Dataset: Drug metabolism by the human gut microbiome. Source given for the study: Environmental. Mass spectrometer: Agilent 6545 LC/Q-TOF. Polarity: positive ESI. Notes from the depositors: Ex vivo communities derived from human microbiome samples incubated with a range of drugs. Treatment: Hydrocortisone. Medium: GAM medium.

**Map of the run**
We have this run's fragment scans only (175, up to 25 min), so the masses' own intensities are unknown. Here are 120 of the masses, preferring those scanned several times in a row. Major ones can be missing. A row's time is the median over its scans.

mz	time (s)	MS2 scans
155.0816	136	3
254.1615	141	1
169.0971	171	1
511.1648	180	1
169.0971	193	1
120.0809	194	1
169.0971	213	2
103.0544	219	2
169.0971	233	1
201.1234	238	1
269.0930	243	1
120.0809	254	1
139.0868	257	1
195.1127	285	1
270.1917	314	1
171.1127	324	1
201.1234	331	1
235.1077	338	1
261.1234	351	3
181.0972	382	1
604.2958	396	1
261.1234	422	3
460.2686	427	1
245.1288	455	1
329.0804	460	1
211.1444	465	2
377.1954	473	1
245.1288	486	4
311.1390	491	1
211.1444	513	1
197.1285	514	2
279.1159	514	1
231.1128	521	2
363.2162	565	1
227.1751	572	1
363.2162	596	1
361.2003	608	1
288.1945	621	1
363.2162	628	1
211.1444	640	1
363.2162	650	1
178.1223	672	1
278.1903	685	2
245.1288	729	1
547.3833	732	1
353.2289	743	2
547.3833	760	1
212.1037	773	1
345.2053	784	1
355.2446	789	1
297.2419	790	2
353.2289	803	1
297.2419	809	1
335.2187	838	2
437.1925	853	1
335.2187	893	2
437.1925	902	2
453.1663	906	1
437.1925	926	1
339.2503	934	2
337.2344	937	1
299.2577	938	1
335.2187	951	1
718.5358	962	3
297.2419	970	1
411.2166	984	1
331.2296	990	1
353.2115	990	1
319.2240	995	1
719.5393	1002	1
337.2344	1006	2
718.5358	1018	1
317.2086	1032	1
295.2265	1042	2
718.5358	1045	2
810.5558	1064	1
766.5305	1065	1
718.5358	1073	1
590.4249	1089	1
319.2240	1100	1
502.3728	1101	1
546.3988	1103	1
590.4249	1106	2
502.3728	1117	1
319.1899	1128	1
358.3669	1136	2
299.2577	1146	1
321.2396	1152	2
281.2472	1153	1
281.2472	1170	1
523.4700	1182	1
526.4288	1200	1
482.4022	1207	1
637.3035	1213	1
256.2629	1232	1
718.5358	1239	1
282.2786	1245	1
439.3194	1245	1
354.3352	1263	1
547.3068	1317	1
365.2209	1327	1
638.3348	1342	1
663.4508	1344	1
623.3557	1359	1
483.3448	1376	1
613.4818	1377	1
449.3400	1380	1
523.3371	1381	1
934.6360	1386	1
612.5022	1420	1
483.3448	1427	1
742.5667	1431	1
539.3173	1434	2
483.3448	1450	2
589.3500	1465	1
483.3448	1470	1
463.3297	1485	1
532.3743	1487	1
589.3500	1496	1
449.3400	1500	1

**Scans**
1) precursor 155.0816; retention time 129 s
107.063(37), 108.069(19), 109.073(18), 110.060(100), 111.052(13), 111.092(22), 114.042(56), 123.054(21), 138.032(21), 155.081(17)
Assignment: Ion C7H11N2O2+, likely [M+H]+ of C7H10N2O2; structure open. (p = 0.93).
Ranked candidates for C7H10N2O2 [M+H]+: 5-(methoxymethyl)-2-methyl-1-oxidopyrazin-1-ium, COCc1c[n+]([O-])c(C)cn1 0.15 | other 0.85
Annotated peaks: 110.060 C6H8NO+ loss of CH3NO | 111.092 C6H11N2+ loss of CO2 | 123.054 C6H7N2O+ loss of CH4O | 155.081 C7H11N2O2+ (precursor)

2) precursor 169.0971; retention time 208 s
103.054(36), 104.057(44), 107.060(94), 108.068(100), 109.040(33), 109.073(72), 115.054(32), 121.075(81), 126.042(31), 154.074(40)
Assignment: Ion C8H13N2O2+, likely [M+H]+ of C8H12N2O2; structure open. (p = 0.94).
Annotated peaks: 107.060 C6H7N2+ loss of C2H6O2 | 109.040 C5H5N2O+ loss of C3H8O | 121.075 C7H9N2+ loss of CH4O2

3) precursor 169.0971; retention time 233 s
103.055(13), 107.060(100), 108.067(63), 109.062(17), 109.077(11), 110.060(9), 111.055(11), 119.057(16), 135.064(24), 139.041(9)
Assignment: Ion C8H13N2O2+, likely [M+H]+ of C8H12N2O2; structure open. (p = 0.97).
Annotated peaks: 107.060 C6H7N2+ loss of C2H6O2 | 109.077 C6H9N2+ loss of C2H4O2 | 110.060 C6H8NO+ loss of C2H5NO | 111.055 C5H7N2O+ loss of C3H6O

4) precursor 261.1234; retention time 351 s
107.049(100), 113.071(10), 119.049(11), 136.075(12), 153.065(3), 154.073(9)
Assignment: Formula C14H16N2O3, ion [M+H]+. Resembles cyclo(tyrosyl-prolyl) (O=C1NC(Cc2ccc(O)cc2)C(=O)N2CCCC12) but not peak for peak; possibly an isomer.
Annotated peaks: 107.049 C7H7O+ loss of C7H10N2O2 | 113.071 C5H9N2O+ loss of C9H8O2 | 119.049 C8H7O+ loss of C6H10N2O2 | 136.075 C8H10NO+ loss of C6H7NO2 | 153.065 C7H9N2O2+ loss of C7H8O

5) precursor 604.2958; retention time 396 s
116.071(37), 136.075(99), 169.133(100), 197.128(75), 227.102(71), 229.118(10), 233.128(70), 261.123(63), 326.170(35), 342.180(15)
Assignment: [M+H]+ of C29H41N5O9; probably beta-casochemotide-1, CC(C)C(NC(=O)C1CCCN1C(=O)C(N)Cc1ccc(O)cc1)C(=O)NC(CCC(=O)O)C(=O)N1CCCC1C(=O)O or a near isomer. (p = 0.79).
Annotated peaks: 116.071 C5H10NO2+ | 136.075 C8H10NO+ | 169.133 C9H17N2O+ | 197.128 C10H17N2O2+ | 227.102 C10H15N2O4+ | 229.118 C10H17N2O4+ | 233.128 C13H17N2O2+ | 261.123 C14H17N2O3+

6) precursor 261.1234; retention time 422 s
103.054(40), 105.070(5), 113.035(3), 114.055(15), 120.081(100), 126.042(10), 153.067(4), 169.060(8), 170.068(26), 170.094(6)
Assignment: Tentative: cyclo(Phe-4-Hyp) (C14H16N2O3, [M+H]+), O=C1NC(Cc2ccccc2)C(=O)N2CC(O)CC12, or a close isomer.
Annotated peaks: 103.054 C8H7+ loss of C6H10N2O3 | 105.070 C8H9+ loss of C6H8N2O3 | 113.035 C4H5N2O2+ loss of C10H12O | 114.055 C5H8NO2+ loss of C9H9NO | 120.081 C8H10N+ loss of C6H7NO3 | 153.067 C7H9N2O2+ loss of C7H8O | 169.060 C7H9N2O3+ loss of C7H8

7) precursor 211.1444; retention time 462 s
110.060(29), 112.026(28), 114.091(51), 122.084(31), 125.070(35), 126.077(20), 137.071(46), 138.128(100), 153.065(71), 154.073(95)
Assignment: [M+H]+ of C11H18N2O2; probably Cyclo(proline-leucine), CC(C)CC1NC(=O)C2CCCN2C1=O or a near isomer. (p = 0.70). Likely class: Carboxylic acids and derivatives.
Annotated peaks: 110.060 C6H8NO+ loss of C5H11NO | 114.091 C6H12NO+ loss of C5H7NO | 125.070 C6H9N2O+ loss of C5H10O | 137.071 C7H9N2O+ loss of C4H10O | 138.128 C9H16N+ loss of C2H3NO2 | 153.065 C7H9N2O2+ loss of C4H10

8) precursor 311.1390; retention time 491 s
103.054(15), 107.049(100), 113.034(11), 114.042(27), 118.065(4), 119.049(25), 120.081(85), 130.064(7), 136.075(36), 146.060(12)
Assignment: [M+H]+ of C18H18N2O3; probably cyclo(L-Tyr-Phe), O=C1NC(Cc2ccc(O)cc2)C(=O)NC1Cc1ccccc1 or a near isomer. (p = 0.75). Likely class: Carboxylic acids and derivatives.
Annotated peaks: 103.054 C8H7+ | 107.049 C7H7O+ | 113.034 C4H5N2O2+ loss of C14H14O | 119.049 C8H7O+ loss of C10H12N2O2 | 120.081 C8H10N+ loss of C10H9NO3 | 130.064 C9H8N+ loss of C9H11NO3 | 136.075 C8H10NO+ loss of C10H9NO2 | 146.060 C9H8NO+ loss of C9H11NO2

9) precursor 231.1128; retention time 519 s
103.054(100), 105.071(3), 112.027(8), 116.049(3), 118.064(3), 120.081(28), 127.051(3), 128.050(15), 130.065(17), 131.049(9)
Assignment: Ion C13H15N2O2+, likely [M+H]+ of C13H14N2O2; structure open. (p = 0.95).
Annotated peaks: 103.054 C8H7+ loss of C5H8N2O2 | 120.081 C8H10N+ loss of C5H5NO2 | 128.050 C9H6N+ loss of C4H9NO2 | 130.065 C9H8N+ loss of C4H7NO2 | 131.049 C9H7O+ loss of C4H8N2O

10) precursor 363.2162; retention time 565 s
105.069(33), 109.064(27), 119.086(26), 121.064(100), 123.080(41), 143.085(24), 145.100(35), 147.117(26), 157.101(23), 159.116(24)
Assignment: Tentative: Hydrocortisone (C21H30O5, [M+H]+), CC12CCC(=O)C=C1CCC1C2C(O)CC2(C)C1CCC2(O)C(=O)CO, or a close isomer.
Annotated peaks: 105.069 C8H9+ | 109.064 C7H9O+ | 119.086 C9H11+ | 121.064 C8H9O+ | 123.080 C8H11O+ | 143.085 C11H11+ | 145.100 C11H13+ | 147.117 C11H15+ | 157.101 C12H13+ | 159.116 C12H15+

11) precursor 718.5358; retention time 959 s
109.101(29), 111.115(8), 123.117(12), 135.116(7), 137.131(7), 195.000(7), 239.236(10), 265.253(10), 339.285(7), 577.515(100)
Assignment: Level 3: PE 34:1 | C39H76NO8P | [M+H]+.
Annotated peaks: 109.101 C8H13+ | 111.115 C8H15+ | 123.117 C9H15+ | 135.116 C10H15+ | 137.131 C10H17+ | 239.236 C16H31O+ | 265.253 C18H33O+ | 577.515 C37H69O4+ loss of C2H8NO4P

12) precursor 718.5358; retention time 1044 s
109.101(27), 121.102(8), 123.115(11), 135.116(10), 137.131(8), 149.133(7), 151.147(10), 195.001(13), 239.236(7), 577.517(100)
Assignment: phosphatidylethanolamine; PE 34:1; C39H76NO8P; [M+H]+. Sum composition; the individual chains are not resolved.
Annotated peaks: 109.101 C8H13+ | 121.102 C9H13+ | 123.115 C9H15+ | 135.116 C10H15+ | 137.131 C10H17+ | 149.133 C11H17+ | 151.147 C11H19+ | 239.236 C16H31O+ | 577.517 C37H69O4+ loss of C2H8NO4P

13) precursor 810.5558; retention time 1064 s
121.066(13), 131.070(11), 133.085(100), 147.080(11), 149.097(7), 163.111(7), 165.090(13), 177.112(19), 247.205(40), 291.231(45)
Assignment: [M+NH4]+ of C41H76O14; a weak lead is CCCCCCCCCc1ccc(OCCOCCOCCOCCOCCOCCOCCOCCOCCOCCOCCOCCOCCO)cc1 or something close to it. (p = 0.52). Likely class: Phenol ethers.
Ranked candidates for C41H76O14 [M+NH4]+: CCCCCCCCCc1ccc(OCCOCCOCCOCCOCCOCCOCCOCCOCCOCCOCCOCCOCCO)cc1 0.38 | CCC(C)CCC(CC)c1ccc(OCCOCCOCCOCCOCCOCCOCCOCCOCCOCCOCCOCCOCCO)cc1 0.06 | CCCCCCC(C)(C)c1ccc(OCCOCCOCCOCCOCCOCCOCCOCCOCCOCCOCCOCCOCCO)cc1 0.05 | CCCCCC(C)(CC)c1ccc(OCCOCCOCCOCCOCCOCCOCCOCCOCCOCCOCCOCCOCCO)cc1 0.04 | other 0.47
Annotated peaks: 121.066 C8H9O+ | 131.070 C6H11O3+ | 133.085 C6H13O3+ | 147.080 C10H11O+ | 149.097 C10H13O+ | 163.111 C11H15O+ | 165.090 C10H13O2+ | 177.112 C8H17O4+ | 247.205 C17H27O+ | 291.231 C19H31O2+

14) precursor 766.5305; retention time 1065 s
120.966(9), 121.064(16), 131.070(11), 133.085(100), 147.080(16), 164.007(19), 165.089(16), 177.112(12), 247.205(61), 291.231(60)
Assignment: [M+NH4]+ of C39H72O13; a weak lead is CCCCCCCCCc1ccc(OCCOCCOCCOCCOCCOCCOCCOCCOCCOCCOCCOCCO)cc1 or something close to it. (p = 0.52). Likely class: Phenol ethers.
Ranked candidates for C39H72O13 [M+NH4]+: CCCCCCCCCc1ccc(OCCOCCOCCOCCOCCOCCOCCOCCOCCOCCOCCOCCO)cc1 0.36 | CCC(C)CCC(CC)c1ccc(OCCOCCOCCOCCOCCOCCOCCOCCOCCOCCOCCOCCO)cc1 0.04 | CCCCCCC(C)(C)c1ccc(OCCOCCOCCOCCOCCOCCOCCOCCOCCOCCOCCOCCO)cc1 0.03 | other 0.57
Annotated peaks: 121.064 C8H9O+ | 131.070 C6H11O3+ | 133.085 C6H13O3+ | 147.080 C10H11O+ | 165.089 C10H13O2+ | 177.112 C8H17O4+ | 247.205 C17H27O+ | 291.231 C19H31O2+

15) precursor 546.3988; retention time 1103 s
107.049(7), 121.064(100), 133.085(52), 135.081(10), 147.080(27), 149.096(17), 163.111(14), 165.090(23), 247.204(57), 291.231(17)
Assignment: [M+NH4]+ of C29H52O8; a weak lead is CCCCCCCCCc1ccc(OCCOCCOCCOCCOCCOCCOCCO)cc1 or something close to it. (p = 0.50).
Ranked candidates for C29H52O8 [M+NH4]+: CCCCCCCCCc1ccc(OCCOCCOCCOCCOCCOCCOCCO)cc1 0.21 | CCCCCCC(C)(C)c1ccc(OCCOCCOCCOCCOCCOCCOCCO)cc1 0.17 | other 0.62
Annotated peaks: 107.049 C7H7O+ | 121.064 C8H9O+ | 135.081 C9H11O+ | 147.080 C10H11O+ | 149.096 C10H13O+ | 163.111 C11H15O+ | 165.090 C10H13O2+ | 247.204 C17H27O+ | 291.231 C19H31O2+

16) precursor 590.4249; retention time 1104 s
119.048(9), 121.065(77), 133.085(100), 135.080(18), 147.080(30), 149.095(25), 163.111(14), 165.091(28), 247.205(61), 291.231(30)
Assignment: [M+NH4]+ of C31H56O9; a weak lead is CCCCCCCCCc1ccc(OCCOCCOCCOCCOCCOCCOCCOCCO)cc1 or something close to it. This scan alone may not settle the call. (p = 0.51).
Ranked candidates for C31H56O9 [M+NH4]+: CCCCCCCCCc1ccc(OCCOCCOCCOCCOCCOCCOCCOCCO)cc1 0.39 | CCC(C)CCC(CC)c1ccc(OCCOCCOCCOCCOCCOCCOCCOCCO)cc1 0.03 | CCCCCCC(C)(C)c1ccc(OCCOCCOCCOCCOCCOCCOCCOCCO)cc1 0.03 | CCCCC(CCCC)c1ccc(OCCOCCOCCOCCOCCOCCOCCOCCO)cc1 0.03 | other 0.52
Annotated peaks: 119.048 C8H7O+ | 121.065 C8H9O+ | 135.080 C9H11O+ | 147.080 C10H11O+ | 149.095 C10H13O+ | 163.111 C11H15O+ | 165.091 C10H13O2+ | 247.205 C17H27O+ | 291.231 C19H31O2+

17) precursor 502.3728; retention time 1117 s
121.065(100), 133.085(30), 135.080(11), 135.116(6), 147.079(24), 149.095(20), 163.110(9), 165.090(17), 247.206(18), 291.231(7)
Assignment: Tentatively CCCCCCCCCc1ccc(OCCOCCOCCOCCOCCOCCO)cc1 (C27H48O7, [M+NH4]+). (p = 0.64). Likely class: Phenol ethers.
Ranked candidates for C27H48O7 [M+NH4]+: CCCCCCCCCc1ccc(OCCOCCOCCOCCOCCOCCO)cc1 0.64 | other 0.36
Annotated peaks: 121.065 C8H9O+ | 135.080 C9H11O+ | 135.116 C10H15+ | 147.079 C10H11O+ | 149.095 C10H13O+ | 163.110 C11H15O+ | 165.090 C10H13O2+ | 247.206 C17H27O+

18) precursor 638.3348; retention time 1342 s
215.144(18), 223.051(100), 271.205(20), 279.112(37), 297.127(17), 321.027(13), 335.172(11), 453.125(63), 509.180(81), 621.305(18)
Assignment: Tentatively CC(C)(C)c1ccc(OP2OCC3(CO2)COP(=O)(Oc2ccc(C(C)(C)C)cc2C(C)(C)C)OC3)c(C(C)(C)C)c1 (C33H50O7P2, [M+NH4]+). (p = 0.51).
Ranked candidates for C33H50O7P2 [M+NH4]+: CC(C)(C)c1ccc(OP2OCC3(CO2)COP(=O)(Oc2ccc(C(C)(C)C)cc2C(C)(C)C)OC3)c(C(C)(C)C)c1 0.51 | other 0.49
Annotated peaks: 215.144 C15H19O+ | 271.205 C19H27O+ | 335.172 C12H33O6P2+ | 453.125 C21H27O7P2+ loss of C12H27N | 509.180 C25H35O7P2+ loss of C8H19N | 621.305 C33H51O7P2+ loss of NH3

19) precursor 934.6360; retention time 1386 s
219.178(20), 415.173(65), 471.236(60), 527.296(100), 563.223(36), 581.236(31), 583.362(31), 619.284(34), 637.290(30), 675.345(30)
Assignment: Tentatively CC(C)(C)c1cc(CCC(=O)OCC(CO)(COC(=O)CCc2cc(C(C)(C)C)c(O)c(C(C)(C)C)c2)COC(=O)CCc2cc(C(C)(C)C)c(O)c(C(C)(C)C)c2)cc(C(C)(C)C)c1O (C56H84O10, [M+NH4]+). (p = 0.67).
Ranked candidates for C56H84O10 [M+NH4]+: CC(C)(C)c1cc(CCC(=O)OCC(CO)(COC(=O)CCc2cc(C(C)(C)C)c(O)c(C(C)(C)C)c2)COC(=O)CCc2cc(C(C)(C)C)c(O)c(C(C)(C)C)c2)cc(C(C)(C)C)c1O 0.67 | other 0.33
Annotated peaks: 527.296 C31H43O7+ | 581.236 C32H37O10+ | 583.362 C35H51O7+

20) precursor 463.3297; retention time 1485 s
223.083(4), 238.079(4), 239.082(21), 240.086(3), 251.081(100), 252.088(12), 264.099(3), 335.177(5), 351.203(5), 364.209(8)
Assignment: [M+H]+ of C30H42N2O2; a weak lead is 1,4-bis(octylamino)anthracene-9,10-dione, CCCCCCCCNc1ccc(NCCCCCCCC)c2c1C(=O)c1ccccc1C2=O or something close to it. (p = 0.52).
Annotated peaks: 239.082 C14H11N2O2+ | 251.081 C15H11N2O2+ | 335.177 C21H23N2O2+ loss of C9H20 | 351.203 C22H27N2O2+ loss of C8H16

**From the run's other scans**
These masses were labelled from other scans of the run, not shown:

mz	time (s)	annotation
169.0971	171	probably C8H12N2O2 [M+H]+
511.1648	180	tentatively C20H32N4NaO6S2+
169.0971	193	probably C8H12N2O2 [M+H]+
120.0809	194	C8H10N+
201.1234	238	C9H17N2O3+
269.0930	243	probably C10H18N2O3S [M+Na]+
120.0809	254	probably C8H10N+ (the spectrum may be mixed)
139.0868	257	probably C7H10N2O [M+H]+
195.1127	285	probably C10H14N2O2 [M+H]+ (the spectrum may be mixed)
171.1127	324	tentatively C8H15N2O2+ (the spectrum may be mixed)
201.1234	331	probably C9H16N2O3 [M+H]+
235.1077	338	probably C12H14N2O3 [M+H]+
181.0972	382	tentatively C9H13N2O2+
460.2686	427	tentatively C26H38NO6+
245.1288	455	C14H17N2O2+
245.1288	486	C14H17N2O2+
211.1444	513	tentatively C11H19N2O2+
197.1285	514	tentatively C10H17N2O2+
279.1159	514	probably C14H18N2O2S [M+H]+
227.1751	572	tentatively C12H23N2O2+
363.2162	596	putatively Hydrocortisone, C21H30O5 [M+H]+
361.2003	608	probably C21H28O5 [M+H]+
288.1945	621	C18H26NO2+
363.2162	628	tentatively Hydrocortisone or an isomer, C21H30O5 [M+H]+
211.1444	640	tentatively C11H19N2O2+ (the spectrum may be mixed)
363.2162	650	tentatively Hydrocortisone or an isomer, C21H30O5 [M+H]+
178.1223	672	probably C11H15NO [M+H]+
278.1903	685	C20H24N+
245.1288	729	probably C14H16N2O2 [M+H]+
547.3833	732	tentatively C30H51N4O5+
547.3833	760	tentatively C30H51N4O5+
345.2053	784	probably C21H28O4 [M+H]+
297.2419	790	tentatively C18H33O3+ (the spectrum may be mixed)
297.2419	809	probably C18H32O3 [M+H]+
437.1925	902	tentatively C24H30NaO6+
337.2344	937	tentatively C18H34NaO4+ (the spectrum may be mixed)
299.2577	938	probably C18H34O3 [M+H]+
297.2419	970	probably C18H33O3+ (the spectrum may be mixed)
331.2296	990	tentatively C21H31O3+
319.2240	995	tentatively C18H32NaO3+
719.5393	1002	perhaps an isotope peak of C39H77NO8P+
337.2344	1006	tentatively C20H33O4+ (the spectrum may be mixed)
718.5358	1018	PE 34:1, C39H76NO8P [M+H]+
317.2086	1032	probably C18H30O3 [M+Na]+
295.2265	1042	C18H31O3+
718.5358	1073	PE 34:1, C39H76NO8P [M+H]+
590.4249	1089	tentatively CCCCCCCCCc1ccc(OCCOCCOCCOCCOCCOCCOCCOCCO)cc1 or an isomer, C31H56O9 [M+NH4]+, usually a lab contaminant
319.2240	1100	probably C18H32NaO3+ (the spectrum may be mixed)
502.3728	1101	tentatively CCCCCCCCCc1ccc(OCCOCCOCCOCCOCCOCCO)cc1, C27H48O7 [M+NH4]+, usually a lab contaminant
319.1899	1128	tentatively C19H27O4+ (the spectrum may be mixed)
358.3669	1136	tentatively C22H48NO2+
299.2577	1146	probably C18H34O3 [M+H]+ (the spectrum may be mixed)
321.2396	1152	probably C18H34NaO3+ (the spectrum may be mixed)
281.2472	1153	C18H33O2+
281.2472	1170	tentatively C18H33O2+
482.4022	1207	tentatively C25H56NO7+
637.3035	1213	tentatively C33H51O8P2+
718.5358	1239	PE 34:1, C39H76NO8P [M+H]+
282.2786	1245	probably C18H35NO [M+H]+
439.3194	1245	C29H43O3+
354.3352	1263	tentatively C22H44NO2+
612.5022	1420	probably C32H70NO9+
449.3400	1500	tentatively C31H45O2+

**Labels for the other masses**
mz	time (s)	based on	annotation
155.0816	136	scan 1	probably C7H10N2O2 [M+H]+
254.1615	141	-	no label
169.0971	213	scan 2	probably C8H12N2O2 [M+H]+
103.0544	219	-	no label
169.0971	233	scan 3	probably C8H12N2O2 [M+H]+
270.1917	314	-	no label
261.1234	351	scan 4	tentatively cyclo(tyrosyl-prolyl) or an isomer, C14H16N2O3 [M+H]+
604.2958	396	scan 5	likely beta-casochemotide-1 or an isomer, C29H41N5O9 [M+H]+
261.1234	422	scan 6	tentatively cyclo(Phe-4-Hyp) or an isomer, C14H16N2O3 [M+H]+
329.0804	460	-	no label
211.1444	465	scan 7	likely Cyclo(proline-leucine) or an isomer, C11H18N2O2 [M+H]+
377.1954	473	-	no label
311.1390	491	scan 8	likely cyclo(L-Tyr-Phe) or an isomer, C18H18N2O3 [M+H]+
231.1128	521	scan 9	probably C13H14N2O2 [M+H]+
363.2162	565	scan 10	tentatively Hydrocortisone or an isomer, C21H30O5 [M+H]+
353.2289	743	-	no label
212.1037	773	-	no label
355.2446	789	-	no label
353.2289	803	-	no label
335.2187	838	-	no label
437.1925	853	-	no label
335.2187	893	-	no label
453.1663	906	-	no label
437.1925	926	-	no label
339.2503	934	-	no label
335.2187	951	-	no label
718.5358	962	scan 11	PE 34:1, C39H76NO8P [M+H]+
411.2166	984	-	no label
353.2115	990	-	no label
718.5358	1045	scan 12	PE 34:1, C39H76NO8P [M+H]+
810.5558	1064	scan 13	tentatively CCCCCCCCCc1ccc(OCCOCCOCCOCCOCCOCCOCCOCCOCCOCCOCCOCCOCCO)cc1 or an isomer, C41H76O14 [M+NH4]+, usually a lab contaminant
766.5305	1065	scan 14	tentatively CCCCCCCCCc1ccc(OCCOCCOCCOCCOCCOCCOCCOCCOCCOCCOCCOCCO)cc1 or an isomer, C39H72O13 [M+NH4]+, usually a lab contaminant
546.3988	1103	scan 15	tentatively CCCCCCCCCc1ccc(OCCOCCOCCOCCOCCOCCOCCO)cc1 or an isomer, C29H52O8 [M+NH4]+, usually a lab contaminant
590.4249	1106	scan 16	tentatively CCCCCCCCCc1ccc(OCCOCCOCCOCCOCCOCCOCCOCCO)cc1 or an isomer, C31H56O9 [M+NH4]+, usually a lab contaminant
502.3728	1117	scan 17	tentatively CCCCCCCCCc1ccc(OCCOCCOCCOCCOCCOCCO)cc1, C27H48O7 [M+NH4]+, usually a lab contaminant
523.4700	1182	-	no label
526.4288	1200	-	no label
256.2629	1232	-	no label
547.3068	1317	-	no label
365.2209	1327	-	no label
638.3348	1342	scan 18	tentatively CC(C)(C)c1ccc(OP2OCC3(CO2)COP(=O)(Oc2ccc(C(C)(C)C)cc2C(C)(C)C)OC3)c(C(C)(C)C)c1, C33H50O7P2 [M+NH4]+, usually a lab contaminant
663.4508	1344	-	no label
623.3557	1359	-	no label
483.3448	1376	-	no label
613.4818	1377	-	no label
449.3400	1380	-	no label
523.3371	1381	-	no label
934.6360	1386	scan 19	tentatively CC(C)(C)c1cc(CCC(=O)OCC(CO)(COC(=O)CCc2cc(C(C)(C)C)c(O)c(C(C)(C)C)c2)COC(=O)CCc2cc(C(C)(C)C)c(O)c(C(C)(C)C)c2)cc(C(C)(C)C)c1O, C56H84O10 [M+NH4]+, usually a lab contaminant
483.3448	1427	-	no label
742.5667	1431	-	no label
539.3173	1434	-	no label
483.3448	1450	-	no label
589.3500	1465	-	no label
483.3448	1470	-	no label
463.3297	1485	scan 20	tentatively 1,4-bis(octylamino)anthracene-9,10-dione or an isomer, C30H42N2O2 [M+H]+, usually a lab contaminant
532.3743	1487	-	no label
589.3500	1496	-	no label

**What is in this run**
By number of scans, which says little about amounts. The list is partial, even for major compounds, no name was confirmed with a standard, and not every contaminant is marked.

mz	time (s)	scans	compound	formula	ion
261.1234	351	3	tentatively cyclo(tyrosyl-prolyl) or an isomer	C14H16N2O3	[M+H]+
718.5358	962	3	PE 34:1	C39H76NO8P	[M+H]+
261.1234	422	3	tentatively cyclo(Phe-4-Hyp) or an isomer	C14H16N2O3	[M+H]+
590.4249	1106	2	tentatively CCCCCCCCCc1ccc(OCCOCCOCCOCCOCCOCCOCCOCCO)cc1 or an isomer, usually a lab contaminant	C31H56O9	[M+NH4]+
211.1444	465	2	likely Cyclo(proline-leucine) or an isomer	C11H18N2O2	[M+H]+
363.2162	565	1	tentatively Hydrocortisone or an isomer	C21H30O5	[M+H]+
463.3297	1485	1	tentatively 1,4-bis(octylamino)anthracene-9,10-dione or an isomer, usually a lab contaminant	C30H42N2O2	[M+H]+
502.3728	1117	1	tentatively CCCCCCCCCc1ccc(OCCOCCOCCOCCOCCOCCO)cc1, usually a lab contaminant	C27H48O7	[M+NH4]+
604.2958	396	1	likely beta-casochemotide-1 or an isomer	C29H41N5O9	[M+H]+
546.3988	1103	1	tentatively CCCCCCCCCc1ccc(OCCOCCOCCOCCOCCOCCOCCO)cc1 or an isomer, usually a lab contaminant	C29H52O8	[M+NH4]+
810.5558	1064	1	tentatively CCCCCCCCCc1ccc(OCCOCCOCCOCCOCCOCCOCCOCCOCCOCCOCCOCCOCCO)cc1 or an isomer, usually a lab contaminant	C41H76O14	[M+NH4]+
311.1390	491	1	likely cyclo(L-Tyr-Phe) or an isomer	C18H18N2O3	[M+H]+
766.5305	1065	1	tentatively CCCCCCCCCc1ccc(OCCOCCOCCOCCOCCOCCOCCOCCOCCOCCOCCOCCO)cc1 or an isomer, usually a lab contaminant	C39H72O13	[M+NH4]+
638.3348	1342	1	tentatively CC(C)(C)c1ccc(OP2OCC3(CO2)COP(=O)(Oc2ccc(C(C)(C)C)cc2C(C)(C)C)OC3)c(C(C)(C)C)c1, usually a lab contaminant	C33H50O7P2	[M+NH4]+
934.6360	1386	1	tentatively CC(C)(C)c1cc(CCC(=O)OCC(CO)(COC(=O)CCc2cc(C(C)(C)C)c(O)c(C(C)(C)C)c2)COC(=O)CCc2cc(C(C)(C)C)c(O)c(C(C)(C)C)c2)cc(C(C)(C)C)c1O, usually a lab contaminant	C56H84O10	[M+NH4]+